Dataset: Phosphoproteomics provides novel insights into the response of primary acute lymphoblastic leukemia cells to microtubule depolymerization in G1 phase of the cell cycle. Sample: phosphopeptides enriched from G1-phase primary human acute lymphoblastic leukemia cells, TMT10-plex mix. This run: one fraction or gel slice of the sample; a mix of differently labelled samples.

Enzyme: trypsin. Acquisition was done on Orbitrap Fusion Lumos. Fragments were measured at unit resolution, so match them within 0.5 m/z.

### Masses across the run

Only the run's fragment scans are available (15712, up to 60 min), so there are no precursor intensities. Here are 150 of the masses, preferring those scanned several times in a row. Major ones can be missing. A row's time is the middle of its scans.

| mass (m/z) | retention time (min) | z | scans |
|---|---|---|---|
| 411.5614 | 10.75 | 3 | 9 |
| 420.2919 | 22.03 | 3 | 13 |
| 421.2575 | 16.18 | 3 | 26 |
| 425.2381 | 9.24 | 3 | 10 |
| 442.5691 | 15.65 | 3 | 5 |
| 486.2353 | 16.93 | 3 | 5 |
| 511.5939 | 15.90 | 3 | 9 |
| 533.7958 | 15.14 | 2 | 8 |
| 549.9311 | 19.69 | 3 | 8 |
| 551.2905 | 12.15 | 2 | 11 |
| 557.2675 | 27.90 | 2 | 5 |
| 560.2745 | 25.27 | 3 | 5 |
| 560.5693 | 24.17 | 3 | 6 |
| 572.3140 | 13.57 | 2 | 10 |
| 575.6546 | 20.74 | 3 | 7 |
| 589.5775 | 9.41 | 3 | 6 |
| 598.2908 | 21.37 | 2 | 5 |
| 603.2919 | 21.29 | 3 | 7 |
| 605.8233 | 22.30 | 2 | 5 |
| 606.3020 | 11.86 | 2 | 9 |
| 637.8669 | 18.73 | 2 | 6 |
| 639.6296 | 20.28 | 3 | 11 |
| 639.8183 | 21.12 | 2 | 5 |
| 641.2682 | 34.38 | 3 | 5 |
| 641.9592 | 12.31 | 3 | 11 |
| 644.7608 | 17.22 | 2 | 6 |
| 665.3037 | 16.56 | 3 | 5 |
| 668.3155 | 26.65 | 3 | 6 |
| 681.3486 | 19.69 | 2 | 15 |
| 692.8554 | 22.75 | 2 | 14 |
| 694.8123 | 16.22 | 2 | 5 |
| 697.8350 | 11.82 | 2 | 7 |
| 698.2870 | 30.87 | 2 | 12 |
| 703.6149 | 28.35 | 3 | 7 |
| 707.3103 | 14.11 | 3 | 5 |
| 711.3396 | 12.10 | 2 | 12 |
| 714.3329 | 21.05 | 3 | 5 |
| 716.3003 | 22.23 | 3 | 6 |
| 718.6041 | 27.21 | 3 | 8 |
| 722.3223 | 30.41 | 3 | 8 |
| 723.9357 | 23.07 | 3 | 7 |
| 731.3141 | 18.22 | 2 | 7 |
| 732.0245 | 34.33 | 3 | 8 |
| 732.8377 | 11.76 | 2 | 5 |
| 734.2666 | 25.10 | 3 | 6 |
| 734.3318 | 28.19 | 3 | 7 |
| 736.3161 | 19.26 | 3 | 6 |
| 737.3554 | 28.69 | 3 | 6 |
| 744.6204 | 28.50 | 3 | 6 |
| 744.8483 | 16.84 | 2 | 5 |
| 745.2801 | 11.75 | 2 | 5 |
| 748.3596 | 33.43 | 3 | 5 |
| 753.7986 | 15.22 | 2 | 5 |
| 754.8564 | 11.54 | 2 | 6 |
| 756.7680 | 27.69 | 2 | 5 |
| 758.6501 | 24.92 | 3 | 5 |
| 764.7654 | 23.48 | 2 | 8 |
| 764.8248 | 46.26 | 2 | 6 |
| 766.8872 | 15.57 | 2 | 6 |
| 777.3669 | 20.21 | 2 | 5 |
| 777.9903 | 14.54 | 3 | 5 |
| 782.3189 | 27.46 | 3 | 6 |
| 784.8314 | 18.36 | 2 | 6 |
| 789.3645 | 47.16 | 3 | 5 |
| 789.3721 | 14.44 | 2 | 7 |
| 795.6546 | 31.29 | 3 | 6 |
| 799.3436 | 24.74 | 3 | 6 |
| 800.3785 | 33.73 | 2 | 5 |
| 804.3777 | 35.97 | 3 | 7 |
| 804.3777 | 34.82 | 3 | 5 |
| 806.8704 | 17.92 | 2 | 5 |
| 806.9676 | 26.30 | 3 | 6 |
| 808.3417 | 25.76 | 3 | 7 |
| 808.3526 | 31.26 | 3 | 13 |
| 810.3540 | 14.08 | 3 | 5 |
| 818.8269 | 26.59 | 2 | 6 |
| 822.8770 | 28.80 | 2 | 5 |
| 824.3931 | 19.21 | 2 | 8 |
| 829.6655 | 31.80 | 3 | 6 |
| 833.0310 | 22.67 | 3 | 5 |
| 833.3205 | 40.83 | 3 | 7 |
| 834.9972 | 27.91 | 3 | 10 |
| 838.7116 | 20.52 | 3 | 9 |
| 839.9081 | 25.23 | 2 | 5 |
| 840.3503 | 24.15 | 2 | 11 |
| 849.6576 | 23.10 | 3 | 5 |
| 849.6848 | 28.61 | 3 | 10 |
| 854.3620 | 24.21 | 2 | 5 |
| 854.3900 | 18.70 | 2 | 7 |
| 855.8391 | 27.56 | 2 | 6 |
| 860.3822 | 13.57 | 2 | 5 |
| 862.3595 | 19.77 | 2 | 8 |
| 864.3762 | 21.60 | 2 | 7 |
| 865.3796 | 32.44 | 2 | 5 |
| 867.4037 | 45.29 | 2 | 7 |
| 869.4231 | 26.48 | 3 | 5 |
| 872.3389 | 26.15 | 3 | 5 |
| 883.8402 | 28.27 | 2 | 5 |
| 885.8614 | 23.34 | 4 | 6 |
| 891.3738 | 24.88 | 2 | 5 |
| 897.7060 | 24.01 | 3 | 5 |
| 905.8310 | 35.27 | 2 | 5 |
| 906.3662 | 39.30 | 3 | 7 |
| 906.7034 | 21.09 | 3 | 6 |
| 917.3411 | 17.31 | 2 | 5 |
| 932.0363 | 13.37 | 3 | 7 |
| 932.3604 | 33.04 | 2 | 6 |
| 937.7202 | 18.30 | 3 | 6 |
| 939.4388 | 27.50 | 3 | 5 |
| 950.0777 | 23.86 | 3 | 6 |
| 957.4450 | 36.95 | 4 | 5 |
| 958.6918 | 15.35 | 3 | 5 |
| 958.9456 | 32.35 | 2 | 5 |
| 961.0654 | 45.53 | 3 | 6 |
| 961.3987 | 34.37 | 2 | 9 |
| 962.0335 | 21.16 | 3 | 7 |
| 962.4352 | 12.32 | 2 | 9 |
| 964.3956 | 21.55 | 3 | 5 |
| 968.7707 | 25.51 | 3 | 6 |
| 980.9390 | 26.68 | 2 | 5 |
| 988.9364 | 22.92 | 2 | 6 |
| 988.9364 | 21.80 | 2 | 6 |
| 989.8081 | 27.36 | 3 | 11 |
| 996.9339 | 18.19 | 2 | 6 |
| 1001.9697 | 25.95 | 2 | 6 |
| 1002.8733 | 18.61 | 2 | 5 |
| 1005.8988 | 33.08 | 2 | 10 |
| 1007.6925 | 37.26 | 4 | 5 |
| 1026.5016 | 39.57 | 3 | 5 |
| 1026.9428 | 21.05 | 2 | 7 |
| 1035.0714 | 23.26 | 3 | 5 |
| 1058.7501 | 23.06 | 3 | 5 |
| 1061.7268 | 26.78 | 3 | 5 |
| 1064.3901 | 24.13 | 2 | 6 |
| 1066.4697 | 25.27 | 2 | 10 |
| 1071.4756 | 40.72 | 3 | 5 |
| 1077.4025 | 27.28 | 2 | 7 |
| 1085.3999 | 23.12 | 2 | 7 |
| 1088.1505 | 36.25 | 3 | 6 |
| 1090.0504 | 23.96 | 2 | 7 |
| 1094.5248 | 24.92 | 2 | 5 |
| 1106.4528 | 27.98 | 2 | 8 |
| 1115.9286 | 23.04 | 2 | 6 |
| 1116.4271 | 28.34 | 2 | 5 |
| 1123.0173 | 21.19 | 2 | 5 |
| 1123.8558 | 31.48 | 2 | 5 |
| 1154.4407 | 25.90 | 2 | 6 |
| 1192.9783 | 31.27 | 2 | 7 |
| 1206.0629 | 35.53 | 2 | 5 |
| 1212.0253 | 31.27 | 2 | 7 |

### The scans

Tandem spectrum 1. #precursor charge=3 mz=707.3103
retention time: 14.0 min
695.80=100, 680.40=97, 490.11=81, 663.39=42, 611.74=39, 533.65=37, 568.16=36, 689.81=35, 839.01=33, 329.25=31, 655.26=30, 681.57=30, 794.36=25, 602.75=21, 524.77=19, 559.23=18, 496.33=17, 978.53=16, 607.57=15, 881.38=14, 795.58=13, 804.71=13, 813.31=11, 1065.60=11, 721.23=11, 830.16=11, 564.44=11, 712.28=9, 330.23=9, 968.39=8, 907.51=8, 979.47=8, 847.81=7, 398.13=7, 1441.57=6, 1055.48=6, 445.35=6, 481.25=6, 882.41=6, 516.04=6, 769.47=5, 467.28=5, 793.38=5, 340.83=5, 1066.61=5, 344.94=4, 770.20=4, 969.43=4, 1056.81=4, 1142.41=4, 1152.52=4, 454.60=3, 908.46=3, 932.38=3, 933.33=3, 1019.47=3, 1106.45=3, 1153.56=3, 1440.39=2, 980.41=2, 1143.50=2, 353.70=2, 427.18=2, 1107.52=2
Peak labels: [(329.25, "y3"), (496.33, "y4"), (680.40, "y6"), (340.83, "y6²⁺"), (794.36, "y7"), (881.38, "y8"), (968.39, "y9"), (1055.48, "y10"), (1142.41, "y11"), (607.57, "y12²⁺"), (793.38, "b5"), (907.51, "b6"), (978.53, "b7"), (1065.60, "b8"), (1152.52, "b9"), (721.23, "b12²⁺"), (769.47, "b13²⁺"), (813.31, "b14²⁺"), (568.16, "b9-H2O²⁺"), (663.39, "b11²⁺ or y6-NH3"), (681.57, "y6+i"), (882.41, "y8+i"), (908.46, "b6+i"), (969.43, "y9+i"), (979.47, "b7+i"), (1066.61, "b8+i"), (1143.50, "y11+i"), (1153.56, "b9+i")]
Proposed peptides:
#1 [TMT6plex]-M[Oxidation]ETVSNASSSSNPSS[Phospho]PGR | strong, 90%
#2 [TMT6plex]-M[Oxidation]ETVSNASSSSNPS[Phospho]SPGR | very weak, 10%
From: Sister chromatid cohesion protein PDS5 homolog B (PDS5B, Q9NTI5)

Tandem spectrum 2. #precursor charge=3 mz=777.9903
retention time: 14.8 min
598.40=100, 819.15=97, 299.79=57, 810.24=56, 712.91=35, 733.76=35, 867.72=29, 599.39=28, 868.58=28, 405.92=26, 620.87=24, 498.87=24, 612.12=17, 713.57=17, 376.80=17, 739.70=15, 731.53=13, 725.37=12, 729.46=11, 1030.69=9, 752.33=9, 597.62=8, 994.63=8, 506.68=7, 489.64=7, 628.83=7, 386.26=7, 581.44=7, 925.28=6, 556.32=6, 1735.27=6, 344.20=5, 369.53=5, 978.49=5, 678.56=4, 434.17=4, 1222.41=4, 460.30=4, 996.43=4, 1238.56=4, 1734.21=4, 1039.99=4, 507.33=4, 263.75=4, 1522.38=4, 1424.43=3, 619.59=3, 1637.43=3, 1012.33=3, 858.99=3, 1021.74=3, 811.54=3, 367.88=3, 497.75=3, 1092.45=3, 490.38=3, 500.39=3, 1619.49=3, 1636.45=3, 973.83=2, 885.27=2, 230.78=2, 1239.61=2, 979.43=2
Peak labels: [(460.30, "y3"), (230.78, "y3²⁺"), (752.33, "y5"), (376.80, "y5²⁺"), (434.17, "y6²⁺"), (996.43, "y7"), (498.87, "y7²⁺"), (556.32, "y8²⁺"), (620.87, "y9²⁺"), (1522.38, "y11"), (1637.43, "y12"), (819.15, "y12²⁺"), (867.72, "y13²⁺"), (973.83, "y15²⁺"), (386.26, "b1"), (598.40, "b3"), (299.79, "b3²⁺"), (405.92, "b5²⁺"), (1092.45, "b7"), (733.76, "b10²⁺"), (978.49, "y7-H2O"), (1424.43, "y11-H3PO4"), (712.91, "y11-H3PO4²⁺"), (858.99, "y13-H2O²⁺"), (581.44, "b3-NH3"), (994.63, "b7-H3PO4"), (497.75, "b7-H3PO4²⁺"), (1238.56, "b9-H3PO4"), (619.59, "b9-H3PO4²⁺"), (1030.69, "b15-H3PO4²⁺"), (612.12, "y9-H2O²⁺ or y9-NH3²⁺"), (810.24, "b5 or y12-H2O²⁺"), (599.39, "b3+i"), (1239.61, "b9-H3PO4+i")]
Proposed peptides:
#1 [TMT6plex]-RPDPDS[Phospho]DEDEDYERER | very strong, 99%
From: Splicing factor 45 (RBM17, Q96I25)

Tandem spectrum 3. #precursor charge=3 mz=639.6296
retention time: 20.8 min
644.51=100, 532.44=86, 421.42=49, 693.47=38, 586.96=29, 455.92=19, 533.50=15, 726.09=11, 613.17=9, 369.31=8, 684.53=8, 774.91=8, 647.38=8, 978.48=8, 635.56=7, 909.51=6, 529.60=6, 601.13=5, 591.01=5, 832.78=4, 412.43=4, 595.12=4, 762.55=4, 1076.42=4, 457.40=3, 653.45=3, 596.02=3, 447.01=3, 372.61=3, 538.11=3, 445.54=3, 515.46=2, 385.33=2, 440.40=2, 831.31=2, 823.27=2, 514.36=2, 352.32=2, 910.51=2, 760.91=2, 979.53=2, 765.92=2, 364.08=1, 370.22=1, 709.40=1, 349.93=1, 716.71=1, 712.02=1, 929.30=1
Peak labels: [(369.31, "y3"), (532.44, "y4"), (647.38, "y5"), (762.55, "y6"), (909.51, "y7"), (1076.42, "y8"), (457.40, "b2"), (421.42, "b6²⁺"), (693.47, "b10²⁺"), (978.48, "y8-H3PO4"), (440.40, "b2-NH3"), (529.60, "b8-H3PO4²⁺"), (586.96, "b9-H3PO4²⁺"), (644.51, "b10-H3PO4²⁺"), (684.53, "b10-H2O²⁺"), (726.09, "b11-H3PO4²⁺"), (370.22, "y3+i"), (533.50, "y4+i"), (979.53, "y8-H3PO4+i")]
Proposed peptides:
#1 [TMT6plex]-ARPATDS[Phospho]FDDYPPR | very strong, 98%
From: Eukaryotic translation initiation factor 4B (EIF4B, P23588)

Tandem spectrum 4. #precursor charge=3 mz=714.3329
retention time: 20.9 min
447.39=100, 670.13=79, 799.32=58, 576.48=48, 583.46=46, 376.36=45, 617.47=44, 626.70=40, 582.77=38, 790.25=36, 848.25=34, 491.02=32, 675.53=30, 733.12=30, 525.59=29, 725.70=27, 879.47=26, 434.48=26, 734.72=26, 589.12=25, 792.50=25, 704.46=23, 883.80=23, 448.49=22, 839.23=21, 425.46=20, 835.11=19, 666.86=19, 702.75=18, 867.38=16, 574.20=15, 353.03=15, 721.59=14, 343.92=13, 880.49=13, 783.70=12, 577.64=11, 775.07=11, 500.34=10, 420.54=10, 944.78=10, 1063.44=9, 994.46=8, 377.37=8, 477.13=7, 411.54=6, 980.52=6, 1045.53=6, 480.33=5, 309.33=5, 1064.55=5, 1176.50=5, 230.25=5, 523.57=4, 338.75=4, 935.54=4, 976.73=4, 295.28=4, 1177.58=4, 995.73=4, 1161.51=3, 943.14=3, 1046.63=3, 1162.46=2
Peak labels: [(376.36, "y1"), (447.39, "y2"), (576.48, "y3"), (792.50, "y5"), (879.47, "y6"), (994.46, "y7"), (1161.51, "y8"), (480.33, "b2"), (617.47, "b3"), (309.33, "b3²⁺"), (704.46, "b4"), (353.03, "b4²⁺"), (867.38, "b5"), (434.48, "b5²⁺"), (980.52, "b6"), (491.02, "b6²⁺"), (574.20, "b7²⁺"), (675.53, "b9²⁺"), (733.12, "b10²⁺"), (783.70, "b11²⁺"), (848.25, "b12²⁺"), (883.80, "b13²⁺"), (589.12, "y9-H3PO4²⁺"), (525.59, "b7-H3PO4²⁺"), (582.77, "b8-H3PO4²⁺"), (626.70, "b9-H3PO4²⁺"), (734.72, "b11-H3PO4²⁺"), (799.32, "b12-H3PO4²⁺"), (377.37, "y1+i"), (448.49, "y2+i"), (577.64, "y3+i"), (880.49, "y6+i"), (1162.46, "y8+i")]
Proposed peptides:
#1 [TMT6plex]-YSHSYLS[Phospho]DSDTEAK[TMT6plex] | very strong, 99%
From: Unconventional myosin-XVIIIa (MYO18A, Q92614)

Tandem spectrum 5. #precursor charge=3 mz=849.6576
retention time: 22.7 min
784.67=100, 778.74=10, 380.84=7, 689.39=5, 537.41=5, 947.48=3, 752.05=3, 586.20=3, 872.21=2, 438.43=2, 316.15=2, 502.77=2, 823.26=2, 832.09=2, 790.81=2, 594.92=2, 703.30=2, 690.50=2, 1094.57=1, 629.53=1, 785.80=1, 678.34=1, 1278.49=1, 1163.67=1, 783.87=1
Peak labels: [(316.15, "y6²⁺"), (380.84, "y7²⁺"), (438.43, "y8²⁺"), (586.20, "y10²⁺"), (689.39, "b4"), (947.48, "b6"), (1094.57, "b7"), (537.41, "y10-H3PO4²⁺"), (752.05, "y13-H3PO4²⁺"), (1278.49, "b9-H3PO4"), (690.50, "b4+i")]
Proposed peptides:
#1 [TMT6plex]-IAC[Carbamidomethyl]DEEFS[Phospho]DS[Phospho]EDEGEGGRR | very strong, 99%
From: Histone deacetylase 2 (HDAC2, Q92769)

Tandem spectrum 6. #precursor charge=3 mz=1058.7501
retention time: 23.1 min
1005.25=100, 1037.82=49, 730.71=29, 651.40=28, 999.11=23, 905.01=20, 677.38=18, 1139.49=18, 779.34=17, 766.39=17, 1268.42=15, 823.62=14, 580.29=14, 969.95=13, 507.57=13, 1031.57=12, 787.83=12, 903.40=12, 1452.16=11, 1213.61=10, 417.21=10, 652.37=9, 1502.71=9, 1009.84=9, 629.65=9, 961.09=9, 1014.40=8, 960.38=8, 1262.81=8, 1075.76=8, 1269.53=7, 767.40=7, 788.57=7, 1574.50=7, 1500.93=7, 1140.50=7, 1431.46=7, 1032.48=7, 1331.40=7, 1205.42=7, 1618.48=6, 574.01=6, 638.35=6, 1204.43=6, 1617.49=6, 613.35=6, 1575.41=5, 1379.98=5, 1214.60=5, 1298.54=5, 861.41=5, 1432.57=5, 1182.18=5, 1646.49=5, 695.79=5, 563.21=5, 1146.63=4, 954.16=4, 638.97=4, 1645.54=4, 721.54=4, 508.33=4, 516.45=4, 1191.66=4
Peak labels: [(417.21, "y3"), (580.29, "y4"), (651.40, "y5"), (766.39, "y6"), (903.40, "y7"), (1031.57, "y8"), (516.45, "y8²⁺"), (1146.63, "y9"), (574.01, "y9²⁺"), (638.35, "y10²⁺"), (695.79, "y11²⁺"), (779.34, "y12²⁺"), (954.16, "y15²⁺"), (677.38, "b4"), (861.41, "b6"), (1139.49, "b8"), (1268.42, "b9"), (1431.46, "b10"), (1502.71, "b11"), (787.83, "y13-H3PO4²⁺"), (823.62, "y14-H3PO4²⁺"), (905.01, "y15-H3PO4²⁺"), (1213.61, "b19-H3PO4²⁺"), (1009.84, "y16-NH3²⁺ or y16-H2O²⁺"), (652.37, "y5+i"), (767.40, "y6+i"), (1032.48, "y8+i"), (1140.50, "b8+i"), (1269.53, "b9+i"), (1432.57, "b10+i")]
Proposed peptides:
#1 [TMT6plex]-EGM[Oxidation]NPSYDEYADS[Phospho]DEDQHDAYLER | very strong, 99%
From: FACT complex subunit SSRP1 (SSRP1, Q08945)

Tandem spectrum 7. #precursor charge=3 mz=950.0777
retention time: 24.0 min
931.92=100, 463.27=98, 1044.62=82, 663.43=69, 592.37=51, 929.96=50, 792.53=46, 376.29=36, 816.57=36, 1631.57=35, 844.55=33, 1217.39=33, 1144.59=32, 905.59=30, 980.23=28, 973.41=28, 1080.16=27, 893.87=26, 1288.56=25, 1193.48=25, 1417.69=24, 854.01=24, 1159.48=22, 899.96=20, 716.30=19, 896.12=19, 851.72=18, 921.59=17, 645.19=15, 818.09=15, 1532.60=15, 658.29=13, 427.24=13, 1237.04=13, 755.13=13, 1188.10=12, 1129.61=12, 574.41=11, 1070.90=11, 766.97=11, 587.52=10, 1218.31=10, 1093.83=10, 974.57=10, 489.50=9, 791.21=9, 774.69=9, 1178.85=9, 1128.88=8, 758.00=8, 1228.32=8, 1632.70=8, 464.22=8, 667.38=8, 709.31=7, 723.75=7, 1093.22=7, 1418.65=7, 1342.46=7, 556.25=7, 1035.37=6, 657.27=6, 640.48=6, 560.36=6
Peak labels: [(376.29, "y1"), (463.27, "y2"), (592.37, "y3"), (663.43, "y4"), (792.53, "y5"), (921.59, "y6"), (1217.39, "y8"), (587.52, "b3"), (844.55, "b5"), (973.41, "b6"), (1159.48, "b8"), (1288.56, "b9"), (1417.69, "b10"), (709.31, "b10²⁺"), (1532.60, "b11"), (766.97, "b11²⁺"), (1631.57, "b12"), (816.57, "b12²⁺"), (899.96, "b13²⁺"), (1093.83, "b16²⁺"), (1128.88, "b17²⁺"), (1193.48, "b18²⁺"), (1237.04, "b19²⁺"), (574.41, "y3-H2O"), (560.36, "y8-H3PO4²⁺"), (667.38, "y10-H3PO4²⁺"), (854.01, "y13-H3PO4²⁺"), (893.87, "y13-H2O²⁺"), (758.00, "b11-H2O²⁺"), (980.23, "b15-H3PO4²⁺"), (1080.16, "b17-H3PO4²⁺"), (1144.59, "b18-H3PO4²⁺"), (1188.10, "b19-H3PO4²⁺"), (716.30, "b4 or y10²⁺"), (1044.62, "b7 or b16-H3PO4²⁺"), (464.22, "y2+i"), (974.57, "b6+i"), (1218.31, "y8+i"), (1418.65, "b10+i"), (1632.70, "b12+i")]
Proposed peptides:
#1 [TMT6plex]-VEEEQEADEEDVS[Phospho]EEEAESK[TMT6plex] | very strong, 99%
From: Thioredoxin-related transmembrane protein 1 (TMX1, Q9H3N1)

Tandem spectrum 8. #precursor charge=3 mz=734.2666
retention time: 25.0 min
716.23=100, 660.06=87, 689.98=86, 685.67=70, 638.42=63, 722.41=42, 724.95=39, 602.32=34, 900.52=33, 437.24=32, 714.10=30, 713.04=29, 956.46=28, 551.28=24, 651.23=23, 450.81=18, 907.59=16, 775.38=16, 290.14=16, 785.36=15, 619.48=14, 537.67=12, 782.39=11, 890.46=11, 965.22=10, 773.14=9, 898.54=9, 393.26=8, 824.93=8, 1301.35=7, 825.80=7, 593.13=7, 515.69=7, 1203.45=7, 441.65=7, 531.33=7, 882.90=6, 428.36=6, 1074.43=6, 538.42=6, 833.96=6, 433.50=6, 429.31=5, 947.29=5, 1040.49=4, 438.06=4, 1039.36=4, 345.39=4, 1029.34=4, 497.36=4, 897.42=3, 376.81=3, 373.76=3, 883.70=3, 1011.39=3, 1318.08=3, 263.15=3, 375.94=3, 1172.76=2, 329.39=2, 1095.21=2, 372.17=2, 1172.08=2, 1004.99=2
Peak labels: [(290.14, "y2"), (437.24, "y3"), (551.28, "y4"), (638.42, "y5"), (785.36, "y6"), (393.26, "y6²⁺"), (900.52, "y7"), (450.81, "y7²⁺"), (1029.34, "y8"), (714.10, "y11²⁺"), (531.33, "b2"), (775.38, "b4"), (890.46, "b5"), (1301.35, "b8"), (651.23, "b8²⁺"), (782.39, "b10²⁺"), (882.90, "b12²⁺"), (956.46, "b13²⁺"), (1011.39, "y8-H2O"), (722.41, "y12-H3PO4²⁺"), (1039.36, "b6-H2O"), (1074.43, "b7-H3PO4"), (537.67, "b7-H3PO4²⁺"), (1203.45, "b8-H3PO4"), (602.32, "b8-H3PO4²⁺"), (660.06, "b9-H3PO4²⁺"), (773.14, "b10-H2O²⁺"), (833.96, "b12-H3PO4²⁺"), (907.59, "b13-H3PO4²⁺"), (965.22, "b14-H3PO4²⁺"), (1004.99, "b14-H2O²⁺"), (438.06, "y3+i")]
Proposed peptides:
#1 [TMT6plex]-DWEDDS[Phospho]DEDM[Oxidation]SNFDR | very strong, 99%
From: Prostaglandin E synthase 3 (PTGES3, Q15185)

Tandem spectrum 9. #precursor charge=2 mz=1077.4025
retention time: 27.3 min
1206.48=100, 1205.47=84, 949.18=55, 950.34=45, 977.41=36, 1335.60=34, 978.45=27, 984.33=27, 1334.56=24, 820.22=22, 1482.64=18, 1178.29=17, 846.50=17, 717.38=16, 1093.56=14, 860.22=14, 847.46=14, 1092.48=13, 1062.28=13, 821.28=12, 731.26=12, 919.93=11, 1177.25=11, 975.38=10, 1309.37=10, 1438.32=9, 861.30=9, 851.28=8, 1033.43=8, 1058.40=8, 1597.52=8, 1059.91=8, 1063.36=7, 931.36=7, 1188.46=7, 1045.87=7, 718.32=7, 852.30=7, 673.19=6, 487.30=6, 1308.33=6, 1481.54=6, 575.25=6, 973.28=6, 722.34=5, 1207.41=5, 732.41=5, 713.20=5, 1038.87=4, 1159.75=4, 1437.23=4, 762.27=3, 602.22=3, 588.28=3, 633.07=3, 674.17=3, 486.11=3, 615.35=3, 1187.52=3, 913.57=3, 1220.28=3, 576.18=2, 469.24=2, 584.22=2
Peak labels: [(673.19, "y6"), (820.22, "y7"), (949.18, "y8"), (1062.28, "y9"), (1177.25, "y10"), (1308.33, "y11"), (487.30, "b3"), (588.28, "b4"), (717.38, "b5"), (846.50, "b6"), (977.41, "b7"), (1092.48, "b8"), (1205.47, "b9"), (1334.56, "b10"), (1481.54, "b11"), (575.25, "y6-H3PO4"), (722.34, "y7-H3PO4"), (851.28, "y8-H3PO4"), (469.24, "b3-H2O"), (1187.52, "b9-H2O"), (1188.46, "b9-NH3"), (576.18, "y6-H3PO4+i"), (674.17, "y6+i"), (718.32, "b5+i"), (821.28, "y7+i"), (978.45, "b7+i"), (1063.36, "y9+i")]
Proposed peptides:
#1 [TMT6plex]-AADTEEMDIEM[Oxidation]DS[Phospho]GDEA | very strong, 99%
From: Methyl-CpG-binding domain protein 2 (MBD2, Q9UBB5)

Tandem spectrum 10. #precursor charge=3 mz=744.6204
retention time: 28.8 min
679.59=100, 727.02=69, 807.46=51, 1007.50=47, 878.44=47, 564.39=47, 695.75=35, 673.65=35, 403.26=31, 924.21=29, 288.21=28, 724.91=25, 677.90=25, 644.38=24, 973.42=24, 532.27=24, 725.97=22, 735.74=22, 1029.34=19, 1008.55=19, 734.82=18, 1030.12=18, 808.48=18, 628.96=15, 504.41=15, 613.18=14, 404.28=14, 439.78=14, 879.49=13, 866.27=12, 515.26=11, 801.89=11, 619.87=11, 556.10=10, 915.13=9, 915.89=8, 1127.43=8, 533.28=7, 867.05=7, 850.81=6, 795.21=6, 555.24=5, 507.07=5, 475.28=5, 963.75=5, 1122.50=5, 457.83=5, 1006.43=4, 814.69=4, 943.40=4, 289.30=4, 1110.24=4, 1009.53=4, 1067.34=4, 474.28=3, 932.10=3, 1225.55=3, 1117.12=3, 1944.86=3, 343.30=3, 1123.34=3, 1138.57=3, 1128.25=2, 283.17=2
Peak labels: [(288.21, "y2"), (403.26, "y3"), (532.27, "y4"), (943.40, "y7"), (1110.24, "y8"), (556.10, "y8²⁺"), (1225.55, "y9"), (613.18, "y9²⁺"), (677.90, "y10²⁺"), (343.30, "b1"), (644.38, "b4"), (807.46, "b5"), (878.44, "b6"), (439.78, "b6²⁺"), (1007.50, "b7"), (504.41, "b7²⁺"), (1122.50, "b8"), (915.13, "b13²⁺"), (1029.34, "b15²⁺"), (1127.43, "y9-H3PO4"), (564.39, "y9-H3PO4²⁺"), (628.96, "y10-H3PO4²⁺"), (679.59, "b10-H3PO4²⁺"), (801.89, "b12-H3PO4²⁺"), (866.27, "b13-H3PO4²⁺"), (924.21, "b14-H3PO4²⁺"), (963.75, "b14-H2O²⁺"), (515.26, "b3 or y4-NH3"), (533.28, "y4+i"), (808.48, "b5+i"), (879.49, "b6+i"), (1008.55, "b7+i"), (1123.34, "b8+i"), (1128.25, "y9-H3PO4+i")]
Proposed peptides:
#1 [TMT6plex]-IGDEYAEDS[Phospho]S[Phospho]DEEDIR | very strong, 99%
From: Ribosome biogenesis protein BOP1 (BOP1, Q14137)

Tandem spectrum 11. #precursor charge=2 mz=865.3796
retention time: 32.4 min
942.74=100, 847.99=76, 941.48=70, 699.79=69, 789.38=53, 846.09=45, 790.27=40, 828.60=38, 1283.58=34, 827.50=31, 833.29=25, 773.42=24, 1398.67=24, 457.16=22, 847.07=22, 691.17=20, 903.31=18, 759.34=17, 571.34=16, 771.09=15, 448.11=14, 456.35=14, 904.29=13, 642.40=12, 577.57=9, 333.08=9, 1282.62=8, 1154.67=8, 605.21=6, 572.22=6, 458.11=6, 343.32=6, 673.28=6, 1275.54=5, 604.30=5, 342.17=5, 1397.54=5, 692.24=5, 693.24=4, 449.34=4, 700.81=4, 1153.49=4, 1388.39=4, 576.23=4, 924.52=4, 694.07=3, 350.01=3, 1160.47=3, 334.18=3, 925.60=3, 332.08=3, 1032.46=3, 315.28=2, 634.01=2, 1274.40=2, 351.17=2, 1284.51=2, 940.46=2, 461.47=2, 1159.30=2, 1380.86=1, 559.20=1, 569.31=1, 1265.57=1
Peak labels: [(333.08, "y2"), (448.11, "y3"), (692.24, "y5"), (789.38, "y6"), (903.31, "y7"), (343.32, "b1"), (456.35, "b2"), (571.34, "b3"), (827.50, "b5"), (941.48, "b6"), (1153.49, "b8"), (1282.62, "b9"), (350.01, "y3-H3PO4"), (559.20, "y4-H2O"), (691.17, "y6-H3PO4"), (924.52, "b6-NH3"), (315.28, "a1"), (572.22, "b3+i"), (904.29, "y7+i")]
Proposed peptides:
#1 [TMT6plex]-LLDQQNPDEDFS[Phospho] | very strong, 99%
From: Adapter molecule crk (CRK, P46108)

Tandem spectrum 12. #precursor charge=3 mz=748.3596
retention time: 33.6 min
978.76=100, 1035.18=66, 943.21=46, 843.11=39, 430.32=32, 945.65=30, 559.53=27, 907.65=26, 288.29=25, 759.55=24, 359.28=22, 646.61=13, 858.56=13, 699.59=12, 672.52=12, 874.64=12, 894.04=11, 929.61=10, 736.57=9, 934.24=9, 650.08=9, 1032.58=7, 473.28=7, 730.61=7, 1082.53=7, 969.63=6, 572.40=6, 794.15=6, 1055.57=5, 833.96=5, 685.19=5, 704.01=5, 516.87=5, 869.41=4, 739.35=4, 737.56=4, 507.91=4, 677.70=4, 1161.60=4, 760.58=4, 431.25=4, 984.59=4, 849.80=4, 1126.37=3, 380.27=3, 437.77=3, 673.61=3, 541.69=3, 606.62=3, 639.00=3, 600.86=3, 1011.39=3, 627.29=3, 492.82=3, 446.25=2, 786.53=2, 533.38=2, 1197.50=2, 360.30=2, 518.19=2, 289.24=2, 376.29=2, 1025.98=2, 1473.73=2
Peak labels: [(288.29, "y2"), (359.28, "y3"), (430.32, "y4"), (559.53, "y5"), (672.52, "y6"), (1082.53, "y9"), (606.62, "y10²⁺"), (650.08, "y11²⁺"), (446.25, "b2"), (533.38, "b3"), (646.61, "b4"), (759.55, "b5"), (874.64, "b6"), (945.65, "b7"), (1032.58, "b8"), (1161.60, "b9"), (639.00, "b10²⁺"), (786.53, "b12²⁺"), (843.11, "b13²⁺"), (907.65, "b14²⁺"), (943.21, "b15²⁺"), (978.76, "b16²⁺"), (1035.18, "b17²⁺"), (984.59, "y9-H3PO4"), (492.82, "y9-H3PO4²⁺"), (600.86, "y11-H3PO4²⁺"), (572.40, "b9-H2O²⁺"), (1473.73, "b12-H3PO4"), (794.15, "b13-H3PO4²⁺"), (833.96, "b13-H2O²⁺"), (858.56, "b14-H3PO4²⁺"), (894.04, "b15-H3PO4²⁺"), (934.24, "b15-H2O²⁺"), (929.61, "b16-H3PO4²⁺"), (969.63, "b16-H2O²⁺"), (360.30, "y3+i"), (431.25, "y4+i"), (760.58, "b5+i")]
Proposed peptides:
#1 [TMT6plex]-SESLIDASEDS[Phospho]QLEAAIR | very strong, 99%
From: UBX domain-containing protein 7 (UBXN7, O94888)

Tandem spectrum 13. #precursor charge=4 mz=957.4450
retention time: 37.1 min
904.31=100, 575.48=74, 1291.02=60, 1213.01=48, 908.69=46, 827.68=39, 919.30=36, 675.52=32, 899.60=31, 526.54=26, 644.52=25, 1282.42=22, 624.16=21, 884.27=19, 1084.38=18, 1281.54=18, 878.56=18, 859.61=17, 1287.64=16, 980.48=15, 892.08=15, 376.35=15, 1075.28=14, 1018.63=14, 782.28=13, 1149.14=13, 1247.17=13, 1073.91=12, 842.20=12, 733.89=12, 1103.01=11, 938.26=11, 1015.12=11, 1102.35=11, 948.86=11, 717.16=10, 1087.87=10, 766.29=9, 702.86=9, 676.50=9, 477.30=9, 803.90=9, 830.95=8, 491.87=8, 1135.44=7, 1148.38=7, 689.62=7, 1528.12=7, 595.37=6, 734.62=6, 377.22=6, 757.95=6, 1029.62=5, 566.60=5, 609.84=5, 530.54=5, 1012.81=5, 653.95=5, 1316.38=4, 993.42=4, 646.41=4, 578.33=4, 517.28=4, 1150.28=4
Peak labels: [(376.35, "y1"), (477.30, "y2"), (578.33, "y3"), (675.52, "y4"), (575.48, "y8²⁺"), (830.95, "y12²⁺"), (938.26, "y14²⁺"), (1087.87, "y17²⁺"), (646.41, "b3"), (899.60, "b5"), (827.68, "b11²⁺"), (884.27, "b12²⁺"), (948.86, "b13²⁺"), (1084.38, "b16²⁺"), (1213.01, "b18²⁺"), (526.54, "y8-H3PO4²⁺"), (609.84, "y9-H3PO4²⁺"), (491.87, "b6-H3PO4²⁺"), (624.16, "b8-H3PO4²⁺"), (1018.63, "b15-H2O²⁺"), (1075.28, "b16-H2O²⁺"), (1247.17, "b19-H2O²⁺"), (1291.02, "b20-H3PO4²⁺"), (1528.12, "b24-H3PO4²⁺"), (676.50, "y4+i")]
Proposed peptides:
#1 [TMT6plex]-C[Carbamidomethyl]QQPRT[Phospho]PS[Phospho]PLVLEGTIEQSS[Phospho]PPLS[Phospho]PTTK[TMT6plex] | moderate, 65%
#2 [TMT6plex]-C[Carbamidomethyl]QQPRT[Phospho]PS[Phospho]PLVLEGTIEQS[Phospho]SPPLS[Phospho]PTTK[TMT6plex] | very weak, 15%
#3 [TMT6plex]-C[Carbamidomethyl]QQPRT[Phospho]PS[Phospho]PLVLEGT[Phospho]IEQSSPPLS[Phospho]PTTK[TMT6plex] | very weak, 5%
#4 something unlisted | very weak, 15%
From: Lymphocyte-specific protein 1 (LSP1, P33241)

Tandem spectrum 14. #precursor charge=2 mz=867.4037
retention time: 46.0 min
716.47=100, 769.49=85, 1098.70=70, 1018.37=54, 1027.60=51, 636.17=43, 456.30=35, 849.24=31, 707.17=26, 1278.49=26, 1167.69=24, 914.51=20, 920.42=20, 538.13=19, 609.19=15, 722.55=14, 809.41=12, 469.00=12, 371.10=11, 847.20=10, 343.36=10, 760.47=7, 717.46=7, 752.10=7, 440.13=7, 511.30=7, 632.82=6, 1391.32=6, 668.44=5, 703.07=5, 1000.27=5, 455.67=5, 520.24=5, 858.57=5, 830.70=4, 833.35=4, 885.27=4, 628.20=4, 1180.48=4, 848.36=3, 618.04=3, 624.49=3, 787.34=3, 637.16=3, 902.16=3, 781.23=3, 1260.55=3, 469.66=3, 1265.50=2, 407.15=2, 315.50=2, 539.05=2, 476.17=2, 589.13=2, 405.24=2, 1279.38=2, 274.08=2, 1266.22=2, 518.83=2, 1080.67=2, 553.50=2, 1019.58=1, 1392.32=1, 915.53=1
Peak labels: [(469.00, "y4"), (636.17, "y5"), (707.17, "y6"), (1018.37, "y9"), (1278.49, "y11"), (343.36, "b1"), (456.30, "b2"), (553.50, "b3"), (716.47, "b4"), (914.51, "b6"), (1027.60, "b7"), (1098.70, "b8"), (274.08, "y3-H3PO4"), (371.10, "y4-H3PO4"), (538.13, "y5-H3PO4"), (618.04, "y5-H2O"), (609.19, "y6-H3PO4"), (920.42, "y9-H3PO4"), (1000.27, "y9-H2O"), (1180.48, "y11-H3PO4"), (1260.55, "y11-H2O"), (1080.67, "b8-H2O"), (1167.69, "b9-H3PO4"), (858.57, "parent-H2O²⁺"), (539.05, "y5-H3PO4+i"), (637.16, "y5+i"), (717.46, "b4+i"), (915.53, "b6+i"), (1279.38, "y11+i")]
Proposed peptides:
#1 [TMT6plex]-LLPYPTLAS[Phospho]PAS[Phospho]D | very strong, 99%
From: TCF3 fusion partner (TFPT, P0C1Z6)

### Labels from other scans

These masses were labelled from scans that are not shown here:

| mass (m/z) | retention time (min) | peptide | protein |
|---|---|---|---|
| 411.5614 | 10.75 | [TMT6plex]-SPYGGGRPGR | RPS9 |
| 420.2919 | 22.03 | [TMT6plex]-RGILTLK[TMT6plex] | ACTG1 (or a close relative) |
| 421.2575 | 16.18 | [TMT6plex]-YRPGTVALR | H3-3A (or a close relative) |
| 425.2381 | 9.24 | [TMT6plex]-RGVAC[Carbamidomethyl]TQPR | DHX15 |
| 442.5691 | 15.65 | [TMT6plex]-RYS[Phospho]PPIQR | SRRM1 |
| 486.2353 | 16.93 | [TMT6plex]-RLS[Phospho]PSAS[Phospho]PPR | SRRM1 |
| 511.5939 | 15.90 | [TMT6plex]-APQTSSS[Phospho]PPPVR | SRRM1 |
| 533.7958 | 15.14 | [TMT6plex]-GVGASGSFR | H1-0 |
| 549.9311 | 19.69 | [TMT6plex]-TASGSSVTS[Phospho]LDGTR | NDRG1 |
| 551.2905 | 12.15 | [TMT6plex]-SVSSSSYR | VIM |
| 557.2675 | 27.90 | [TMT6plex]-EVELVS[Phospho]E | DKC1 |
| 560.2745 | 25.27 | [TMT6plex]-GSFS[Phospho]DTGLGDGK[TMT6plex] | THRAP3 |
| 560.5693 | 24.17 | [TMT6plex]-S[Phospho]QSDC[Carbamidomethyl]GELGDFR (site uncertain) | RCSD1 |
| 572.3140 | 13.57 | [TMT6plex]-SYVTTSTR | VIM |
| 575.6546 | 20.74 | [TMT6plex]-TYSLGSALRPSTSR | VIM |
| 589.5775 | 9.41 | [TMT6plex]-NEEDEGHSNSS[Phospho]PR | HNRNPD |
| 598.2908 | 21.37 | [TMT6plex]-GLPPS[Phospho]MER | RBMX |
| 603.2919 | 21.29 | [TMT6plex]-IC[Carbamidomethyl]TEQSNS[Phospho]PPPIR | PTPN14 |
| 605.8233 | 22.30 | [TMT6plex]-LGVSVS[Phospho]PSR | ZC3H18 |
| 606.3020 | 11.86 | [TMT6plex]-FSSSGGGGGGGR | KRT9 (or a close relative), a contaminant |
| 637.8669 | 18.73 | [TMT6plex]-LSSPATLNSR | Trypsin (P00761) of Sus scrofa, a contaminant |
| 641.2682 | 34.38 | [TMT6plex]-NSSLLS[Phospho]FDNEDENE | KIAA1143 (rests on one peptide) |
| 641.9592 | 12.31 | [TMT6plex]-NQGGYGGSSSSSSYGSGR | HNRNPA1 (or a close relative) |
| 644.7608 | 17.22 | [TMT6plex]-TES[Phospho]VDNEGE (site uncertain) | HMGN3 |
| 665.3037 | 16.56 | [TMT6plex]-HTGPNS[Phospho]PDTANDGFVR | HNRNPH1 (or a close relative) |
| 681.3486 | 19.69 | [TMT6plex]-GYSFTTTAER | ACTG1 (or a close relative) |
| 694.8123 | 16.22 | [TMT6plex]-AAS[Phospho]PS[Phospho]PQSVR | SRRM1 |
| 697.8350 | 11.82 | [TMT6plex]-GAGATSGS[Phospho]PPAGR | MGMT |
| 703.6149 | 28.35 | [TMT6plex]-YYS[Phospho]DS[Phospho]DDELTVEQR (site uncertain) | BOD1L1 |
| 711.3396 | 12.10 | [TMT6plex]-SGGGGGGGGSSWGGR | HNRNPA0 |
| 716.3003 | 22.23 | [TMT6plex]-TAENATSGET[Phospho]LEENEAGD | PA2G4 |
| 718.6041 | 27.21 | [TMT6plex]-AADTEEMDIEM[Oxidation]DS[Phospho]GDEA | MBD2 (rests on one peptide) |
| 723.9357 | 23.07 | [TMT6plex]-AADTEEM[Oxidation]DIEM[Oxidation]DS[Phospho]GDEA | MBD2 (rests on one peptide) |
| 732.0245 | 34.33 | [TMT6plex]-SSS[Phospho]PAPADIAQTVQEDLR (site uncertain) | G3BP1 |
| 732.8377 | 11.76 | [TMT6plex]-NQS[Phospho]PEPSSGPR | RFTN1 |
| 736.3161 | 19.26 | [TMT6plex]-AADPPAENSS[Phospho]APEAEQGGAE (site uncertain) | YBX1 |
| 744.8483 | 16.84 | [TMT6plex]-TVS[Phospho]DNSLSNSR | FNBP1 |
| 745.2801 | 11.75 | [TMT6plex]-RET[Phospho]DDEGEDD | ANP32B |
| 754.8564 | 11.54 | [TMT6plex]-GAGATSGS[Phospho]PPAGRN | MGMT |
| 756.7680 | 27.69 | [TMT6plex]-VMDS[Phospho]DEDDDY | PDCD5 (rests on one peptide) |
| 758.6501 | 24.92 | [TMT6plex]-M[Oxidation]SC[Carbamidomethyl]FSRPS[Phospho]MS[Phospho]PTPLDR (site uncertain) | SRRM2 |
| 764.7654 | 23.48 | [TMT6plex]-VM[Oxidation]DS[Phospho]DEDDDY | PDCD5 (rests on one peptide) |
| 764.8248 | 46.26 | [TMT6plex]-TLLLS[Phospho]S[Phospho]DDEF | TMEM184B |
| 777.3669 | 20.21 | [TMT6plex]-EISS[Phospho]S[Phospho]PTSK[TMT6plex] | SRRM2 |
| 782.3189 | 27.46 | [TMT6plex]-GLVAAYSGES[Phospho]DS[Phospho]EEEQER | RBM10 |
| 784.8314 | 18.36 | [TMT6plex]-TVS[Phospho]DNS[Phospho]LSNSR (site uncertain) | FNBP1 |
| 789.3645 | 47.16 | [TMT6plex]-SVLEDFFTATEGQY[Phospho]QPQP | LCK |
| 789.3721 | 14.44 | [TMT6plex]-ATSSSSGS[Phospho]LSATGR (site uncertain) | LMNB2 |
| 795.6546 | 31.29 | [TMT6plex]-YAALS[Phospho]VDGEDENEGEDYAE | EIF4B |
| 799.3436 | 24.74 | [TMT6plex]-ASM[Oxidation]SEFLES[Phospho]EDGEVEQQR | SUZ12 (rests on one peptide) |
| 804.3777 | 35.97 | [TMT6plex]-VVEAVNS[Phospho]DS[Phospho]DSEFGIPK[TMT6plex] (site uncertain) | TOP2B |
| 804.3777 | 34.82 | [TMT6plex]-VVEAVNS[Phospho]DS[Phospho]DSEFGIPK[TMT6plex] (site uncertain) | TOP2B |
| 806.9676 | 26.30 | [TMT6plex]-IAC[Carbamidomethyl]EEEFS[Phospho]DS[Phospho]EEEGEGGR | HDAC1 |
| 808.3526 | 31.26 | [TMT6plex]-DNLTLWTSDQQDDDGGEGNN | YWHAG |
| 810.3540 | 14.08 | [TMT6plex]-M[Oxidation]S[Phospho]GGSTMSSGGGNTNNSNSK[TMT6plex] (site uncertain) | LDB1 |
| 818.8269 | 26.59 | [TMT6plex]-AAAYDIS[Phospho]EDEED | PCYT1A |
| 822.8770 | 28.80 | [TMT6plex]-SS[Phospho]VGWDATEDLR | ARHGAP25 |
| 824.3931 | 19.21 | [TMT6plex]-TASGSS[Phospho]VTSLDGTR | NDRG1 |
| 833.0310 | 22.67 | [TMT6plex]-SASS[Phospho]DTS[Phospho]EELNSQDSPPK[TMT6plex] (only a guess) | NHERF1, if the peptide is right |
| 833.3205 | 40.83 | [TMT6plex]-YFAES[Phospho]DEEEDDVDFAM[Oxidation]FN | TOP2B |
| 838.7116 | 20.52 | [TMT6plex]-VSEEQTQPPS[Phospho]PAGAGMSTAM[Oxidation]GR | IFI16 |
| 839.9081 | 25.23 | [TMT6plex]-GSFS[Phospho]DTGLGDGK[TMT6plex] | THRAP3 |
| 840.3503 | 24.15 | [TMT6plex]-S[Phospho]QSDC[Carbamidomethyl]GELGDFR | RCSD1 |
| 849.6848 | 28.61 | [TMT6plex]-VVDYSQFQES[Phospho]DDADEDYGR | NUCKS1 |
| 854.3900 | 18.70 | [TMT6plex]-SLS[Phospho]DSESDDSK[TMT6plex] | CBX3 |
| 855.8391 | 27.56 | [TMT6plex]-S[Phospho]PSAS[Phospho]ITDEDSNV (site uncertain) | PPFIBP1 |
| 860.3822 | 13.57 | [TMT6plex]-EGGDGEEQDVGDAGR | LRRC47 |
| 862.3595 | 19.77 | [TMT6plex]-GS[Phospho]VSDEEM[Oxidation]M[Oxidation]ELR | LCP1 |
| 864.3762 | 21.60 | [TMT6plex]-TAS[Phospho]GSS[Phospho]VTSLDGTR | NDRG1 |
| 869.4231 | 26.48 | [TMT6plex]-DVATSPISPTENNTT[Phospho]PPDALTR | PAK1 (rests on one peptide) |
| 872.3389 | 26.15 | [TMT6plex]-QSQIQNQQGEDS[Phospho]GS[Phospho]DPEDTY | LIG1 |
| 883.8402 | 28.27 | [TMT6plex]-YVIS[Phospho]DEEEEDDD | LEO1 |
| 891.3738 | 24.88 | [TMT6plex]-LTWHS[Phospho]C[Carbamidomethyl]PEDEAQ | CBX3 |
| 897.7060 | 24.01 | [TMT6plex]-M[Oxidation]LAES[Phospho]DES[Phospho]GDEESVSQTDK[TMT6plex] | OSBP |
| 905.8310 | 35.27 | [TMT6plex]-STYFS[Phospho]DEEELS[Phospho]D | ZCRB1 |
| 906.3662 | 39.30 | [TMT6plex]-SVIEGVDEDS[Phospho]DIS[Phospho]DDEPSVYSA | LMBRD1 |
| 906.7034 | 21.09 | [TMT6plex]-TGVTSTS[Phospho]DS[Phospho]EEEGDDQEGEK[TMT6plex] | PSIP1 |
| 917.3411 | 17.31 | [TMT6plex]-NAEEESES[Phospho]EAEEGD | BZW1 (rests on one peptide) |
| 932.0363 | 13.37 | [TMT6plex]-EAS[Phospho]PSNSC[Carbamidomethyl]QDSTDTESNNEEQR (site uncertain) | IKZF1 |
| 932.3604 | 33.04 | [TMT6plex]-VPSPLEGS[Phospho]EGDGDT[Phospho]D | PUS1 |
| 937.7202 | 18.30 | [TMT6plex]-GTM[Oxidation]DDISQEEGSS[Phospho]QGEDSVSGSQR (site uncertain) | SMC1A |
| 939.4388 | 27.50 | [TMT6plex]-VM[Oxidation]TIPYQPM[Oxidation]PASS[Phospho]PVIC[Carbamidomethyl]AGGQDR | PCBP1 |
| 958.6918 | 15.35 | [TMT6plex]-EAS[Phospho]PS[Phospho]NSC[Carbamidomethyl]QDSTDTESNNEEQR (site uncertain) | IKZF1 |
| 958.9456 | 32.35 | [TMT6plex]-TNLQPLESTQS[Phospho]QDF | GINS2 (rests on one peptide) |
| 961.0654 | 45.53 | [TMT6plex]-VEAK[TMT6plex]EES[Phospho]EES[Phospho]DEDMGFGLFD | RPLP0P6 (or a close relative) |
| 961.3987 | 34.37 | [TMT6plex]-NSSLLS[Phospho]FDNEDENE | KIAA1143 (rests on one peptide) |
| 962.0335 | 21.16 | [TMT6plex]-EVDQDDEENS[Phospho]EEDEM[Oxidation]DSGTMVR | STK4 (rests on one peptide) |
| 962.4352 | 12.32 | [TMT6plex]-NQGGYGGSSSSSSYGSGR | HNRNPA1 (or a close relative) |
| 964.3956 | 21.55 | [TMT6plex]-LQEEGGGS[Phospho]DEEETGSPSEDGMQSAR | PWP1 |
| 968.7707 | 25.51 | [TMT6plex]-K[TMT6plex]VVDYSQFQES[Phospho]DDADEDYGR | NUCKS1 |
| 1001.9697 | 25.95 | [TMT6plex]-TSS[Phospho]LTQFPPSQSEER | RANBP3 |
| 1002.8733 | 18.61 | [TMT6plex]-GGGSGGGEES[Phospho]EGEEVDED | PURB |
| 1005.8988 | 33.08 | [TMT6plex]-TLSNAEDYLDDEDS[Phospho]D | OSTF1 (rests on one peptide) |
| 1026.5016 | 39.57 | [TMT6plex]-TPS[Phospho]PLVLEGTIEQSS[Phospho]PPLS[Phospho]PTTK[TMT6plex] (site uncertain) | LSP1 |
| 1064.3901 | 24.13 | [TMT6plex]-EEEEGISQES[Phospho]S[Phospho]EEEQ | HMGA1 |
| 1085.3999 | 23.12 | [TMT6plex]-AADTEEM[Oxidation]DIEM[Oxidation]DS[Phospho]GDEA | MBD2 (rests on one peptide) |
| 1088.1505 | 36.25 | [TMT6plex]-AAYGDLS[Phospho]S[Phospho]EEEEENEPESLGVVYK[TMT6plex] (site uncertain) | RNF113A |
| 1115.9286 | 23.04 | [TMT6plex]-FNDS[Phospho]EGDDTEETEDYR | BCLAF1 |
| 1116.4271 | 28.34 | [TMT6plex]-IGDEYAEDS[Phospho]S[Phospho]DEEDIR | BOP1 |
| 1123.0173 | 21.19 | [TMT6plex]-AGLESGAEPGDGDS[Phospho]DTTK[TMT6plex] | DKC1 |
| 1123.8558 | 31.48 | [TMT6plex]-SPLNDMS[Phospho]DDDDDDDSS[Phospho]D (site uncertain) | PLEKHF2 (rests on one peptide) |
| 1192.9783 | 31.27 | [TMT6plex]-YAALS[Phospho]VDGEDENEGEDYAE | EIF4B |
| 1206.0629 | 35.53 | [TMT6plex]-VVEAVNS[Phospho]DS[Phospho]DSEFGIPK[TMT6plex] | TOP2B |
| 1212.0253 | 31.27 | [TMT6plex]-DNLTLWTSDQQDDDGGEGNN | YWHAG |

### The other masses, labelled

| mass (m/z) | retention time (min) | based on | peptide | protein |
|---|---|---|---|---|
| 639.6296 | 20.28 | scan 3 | [TMT6plex]-ARPATDS[Phospho]FDDYPPR | EIF4B |
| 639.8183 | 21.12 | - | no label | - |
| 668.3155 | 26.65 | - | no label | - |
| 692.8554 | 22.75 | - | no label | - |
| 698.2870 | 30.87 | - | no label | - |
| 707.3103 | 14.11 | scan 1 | [TMT6plex]-M[Oxidation]ETVSNASSSSNPSS[Phospho]PGR (site uncertain) | PDS5B |
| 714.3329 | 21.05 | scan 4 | [TMT6plex]-YSHSYLS[Phospho]DSDTEAK[TMT6plex] | MYO18A |
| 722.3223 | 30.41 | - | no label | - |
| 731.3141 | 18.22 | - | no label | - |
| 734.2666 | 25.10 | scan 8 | [TMT6plex]-DWEDDS[Phospho]DEDM[Oxidation]SNFDR | PTGES3 |
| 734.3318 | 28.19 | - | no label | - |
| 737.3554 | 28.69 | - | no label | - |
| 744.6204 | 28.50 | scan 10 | [TMT6plex]-IGDEYAEDS[Phospho]S[Phospho]DEEDIR | BOP1 |
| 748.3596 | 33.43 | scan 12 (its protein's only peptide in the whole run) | [TMT6plex]-SESLIDASEDS[Phospho]QLEAAIR | UBXN7 (rests on one peptide) |
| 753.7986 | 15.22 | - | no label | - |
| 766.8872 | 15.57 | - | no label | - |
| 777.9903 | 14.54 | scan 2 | [TMT6plex]-RPDPDS[Phospho]DEDEDYERER | RBM17 |
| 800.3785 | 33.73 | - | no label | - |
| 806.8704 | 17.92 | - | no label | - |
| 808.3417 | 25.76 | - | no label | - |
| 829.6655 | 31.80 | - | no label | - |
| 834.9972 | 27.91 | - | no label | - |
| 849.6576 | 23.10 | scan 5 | [TMT6plex]-IAC[Carbamidomethyl]DEEFS[Phospho]DS[Phospho]EDEGEGGRR | HDAC2 |
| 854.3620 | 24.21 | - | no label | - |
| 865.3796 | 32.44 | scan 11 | [TMT6plex]-LLDQQNPDEDFS[Phospho] | CRK |
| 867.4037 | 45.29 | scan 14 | [TMT6plex]-LLPYPTLAS[Phospho]PAS[Phospho]D | TFPT |
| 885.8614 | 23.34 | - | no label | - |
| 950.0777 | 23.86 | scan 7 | [TMT6plex]-VEEEQEADEEDVS[Phospho]EEEAESK[TMT6plex] | TMX1 |
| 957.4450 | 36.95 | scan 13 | [TMT6plex]-C[Carbamidomethyl]QQPRT[Phospho]PS[Phospho]PLVLEGTIEQSS[Phospho]PPLS[Phospho]PTTK[TMT6plex] (site uncertain) | LSP1 |
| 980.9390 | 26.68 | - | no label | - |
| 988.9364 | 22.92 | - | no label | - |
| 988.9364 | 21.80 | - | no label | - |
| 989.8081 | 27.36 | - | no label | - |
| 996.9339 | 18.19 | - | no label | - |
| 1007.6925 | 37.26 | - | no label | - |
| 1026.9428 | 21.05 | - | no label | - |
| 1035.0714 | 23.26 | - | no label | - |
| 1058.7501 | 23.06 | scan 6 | [TMT6plex]-EGM[Oxidation]NPSYDEYADS[Phospho]DEDQHDAYLER | SSRP1 |
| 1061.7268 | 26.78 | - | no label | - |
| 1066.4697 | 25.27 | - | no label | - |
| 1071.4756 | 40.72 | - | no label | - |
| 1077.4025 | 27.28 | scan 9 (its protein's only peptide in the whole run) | [TMT6plex]-AADTEEMDIEM[Oxidation]DS[Phospho]GDEA | MBD2 (rests on one peptide) |
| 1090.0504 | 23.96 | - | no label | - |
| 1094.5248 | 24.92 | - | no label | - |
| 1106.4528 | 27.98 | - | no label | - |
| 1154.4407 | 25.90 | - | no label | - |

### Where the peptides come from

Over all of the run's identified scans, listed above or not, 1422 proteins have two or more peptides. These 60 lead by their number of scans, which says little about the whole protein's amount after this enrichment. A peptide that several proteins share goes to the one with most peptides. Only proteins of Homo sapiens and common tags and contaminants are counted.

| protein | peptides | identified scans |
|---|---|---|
| Serine/arginine repetitive matrix protein 2 (SRRM2, Q9UQ35) | 76 | 195 |
| DNA topoisomerase 2-beta (TOP2B, Q02880) | 29 | 121 |
| Actin, cytoplasmic 2 (ACTG1, P63261) (or a close relative) | 13 | 96 |
| Serine/arginine repetitive matrix protein 1 (SRRM1, Q8IYB3) | 16 | 90 |
| Large ribosomal subunit protein P2 (RPLP2, P05387) | 5 | 87 |
| CapZ-interacting protein (RCSD1, Q6JBY9) | 13 | 76 |
| Nuclear ubiquitous casein and cyclin-dependent kinase substrate 1 (NUCKS1, Q9H1E3) | 15 | 69 |
| High mobility group protein HMG-I/HMG-Y (HMGA1, P17096) | 4 | 69 |
| Heterogeneous nuclear ribonucleoprotein M (HNRNPM, P52272) | 14 | 59 |
| Eukaryotic translation initiation factor 4B (EIF4B, P23588) | 8 | 57 |
| Vimentin (VIM, P08670) | 17 | 55 |
| Plastin-2 (LCP1, P13796) | 11 | 54 |
| Thyroid hormone receptor-associated protein 3 (THRAP3, Q9Y2W1) | 19 | 50 |
| Putative ribosomal protein uL10-like (RPLP0P6, Q8NHW5) (or a close relative) | 4 | 50 |
| Bcl-2-associated transcription factor 1 (BCLAF1, Q9NYF8) | 21 | 49 |
| Myosin-9 (MYH9, P35579) | 27 | 47 |
| Lamina-associated polypeptide 2, isoforms beta/gamma (TMPO, P42167) | 11 | 47 |
| Apoptotic chromatin condensation inducer in the nucleus (ACIN1, Q9UKV3) | 17 | 44 |
| Heterogeneous nuclear ribonucleoprotein A1 (HNRNPA1, P09651) | 8 | 43 |
| DNA-binding protein Ikaros (IKZF1, Q13422) | 5 | 43 |
| GRB2-associated-binding protein 1 (GAB1, Q13480) | 12 | 41 |
| Sister chromatid cohesion protein PDS5 homolog B (PDS5B, Q9NTI5) | 8 | 41 |
| Ran-binding protein 3 (RANBP3, Q9H6Z4) | 7 | 40 |
| Protein NDRG1 (NDRG1, Q92597) | 4 | 40 |
| Nuclear mitotic apparatus protein 1 (NUMA1, Q14980) | 15 | 37 |
| Transcription intermediary factor 1-beta (TRIM28, Q13263) | 10 | 37 |
| Heterogeneous nuclear ribonucleoproteins A2/B1 (HNRNPA2B1, P22626) | 14 | 36 |
| Biorientation of chromosomes in cell division protein 1-like 1 (BOD1L1, Q8NFC6) | 17 | 35 |
| Microfibrillar-associated protein 1 (MFAP1, P55081) | 10 | 34 |
| DNA-dependent protein kinase catalytic subunit (PRKDC, P78527) | 21 | 33 |
| Zinc finger CCCH domain-containing protein 13 (ZC3H13, Q5T200) | 19 | 33 |
| Fructose-bisphosphate aldolase A (ALDOA, P04075) | 15 | 33 |
| Centrosomal protein of 170 kDa (CEP170, Q5SW79) | 13 | 33 |
| Rho GTPase-activating protein 25 (ARHGAP25, P42331) | 8 | 33 |
| Stathmin (STMN1, P16949) | 6 | 33 |
| Heat shock protein HSP 90-beta (HSP90AB1, P08238) | 14 | 32 |
| TP53-binding protein 1 (TP53BP1, Q12888) | 13 | 32 |
| Tyrosine-protein phosphatase non-receptor type 14 (PTPN14, Q15678) | 8 | 31 |
| RNA-binding protein 10 (RBM10, P98175) | 8 | 31 |
| Chromobox protein homolog 3 (CBX3, Q13185) | 5 | 31 |
| Nucleophosmin (NPM1, P06748) | 5 | 31 |
| Y-box-binding protein 1 (YBX1, P67809) | 4 | 31 |
| Transcriptional regulator ATRX (ATRX, P46100) | 12 | 30 |
| Unconventional myosin-XVIIIa (MYO18A, Q92614) | 9 | 30 |
| La-related protein 1 (LARP1, Q6PKG0) | 8 | 30 |
| Myosin-10 (MYH10, P35580) | 7 | 30 |
| Histone H3.3 (H3-3A, P84243) (or a close relative) | 3 | 30 |
| Protein IWS1 homolog (IWS1, Q96ST2) | 15 | 29 |
| A-kinase anchor protein 13 (AKAP13, Q12802) | 10 | 29 |
| Insulin receptor substrate 2 (IRS2, Q9Y4H2) | 9 | 29 |
| Nucleolin (NCL, P19338) | 17 | 28 |
| Phosphoglycerate kinase 1 (PGK1, P00558) | 14 | 28 |
| DNA replication licensing factor MCM3 (MCM3, P25205) | 11 | 28 |
| Inner nuclear membrane protein Man1 (LEMD3, Q9Y2U8) | 6 | 28 |
| Heterogeneous nuclear ribonucleoprotein D0 (HNRNPD, Q14103) | 11 | 27 |
| DNA replication licensing factor MCM2 (MCM2, P49736) | 10 | 27 |
| Heterogeneous nuclear ribonucleoproteins C1/C2 (HNRNPC, P07910) | 10 | 27 |
| BCL11 transcription factor A (BCL11A, Q9H165) | 8 | 27 |
| Leukosialin (SPN, P16150) | 7 | 27 |
| Liprin-beta-1 (PPFIBP1, Q86W92) | 7 | 27 |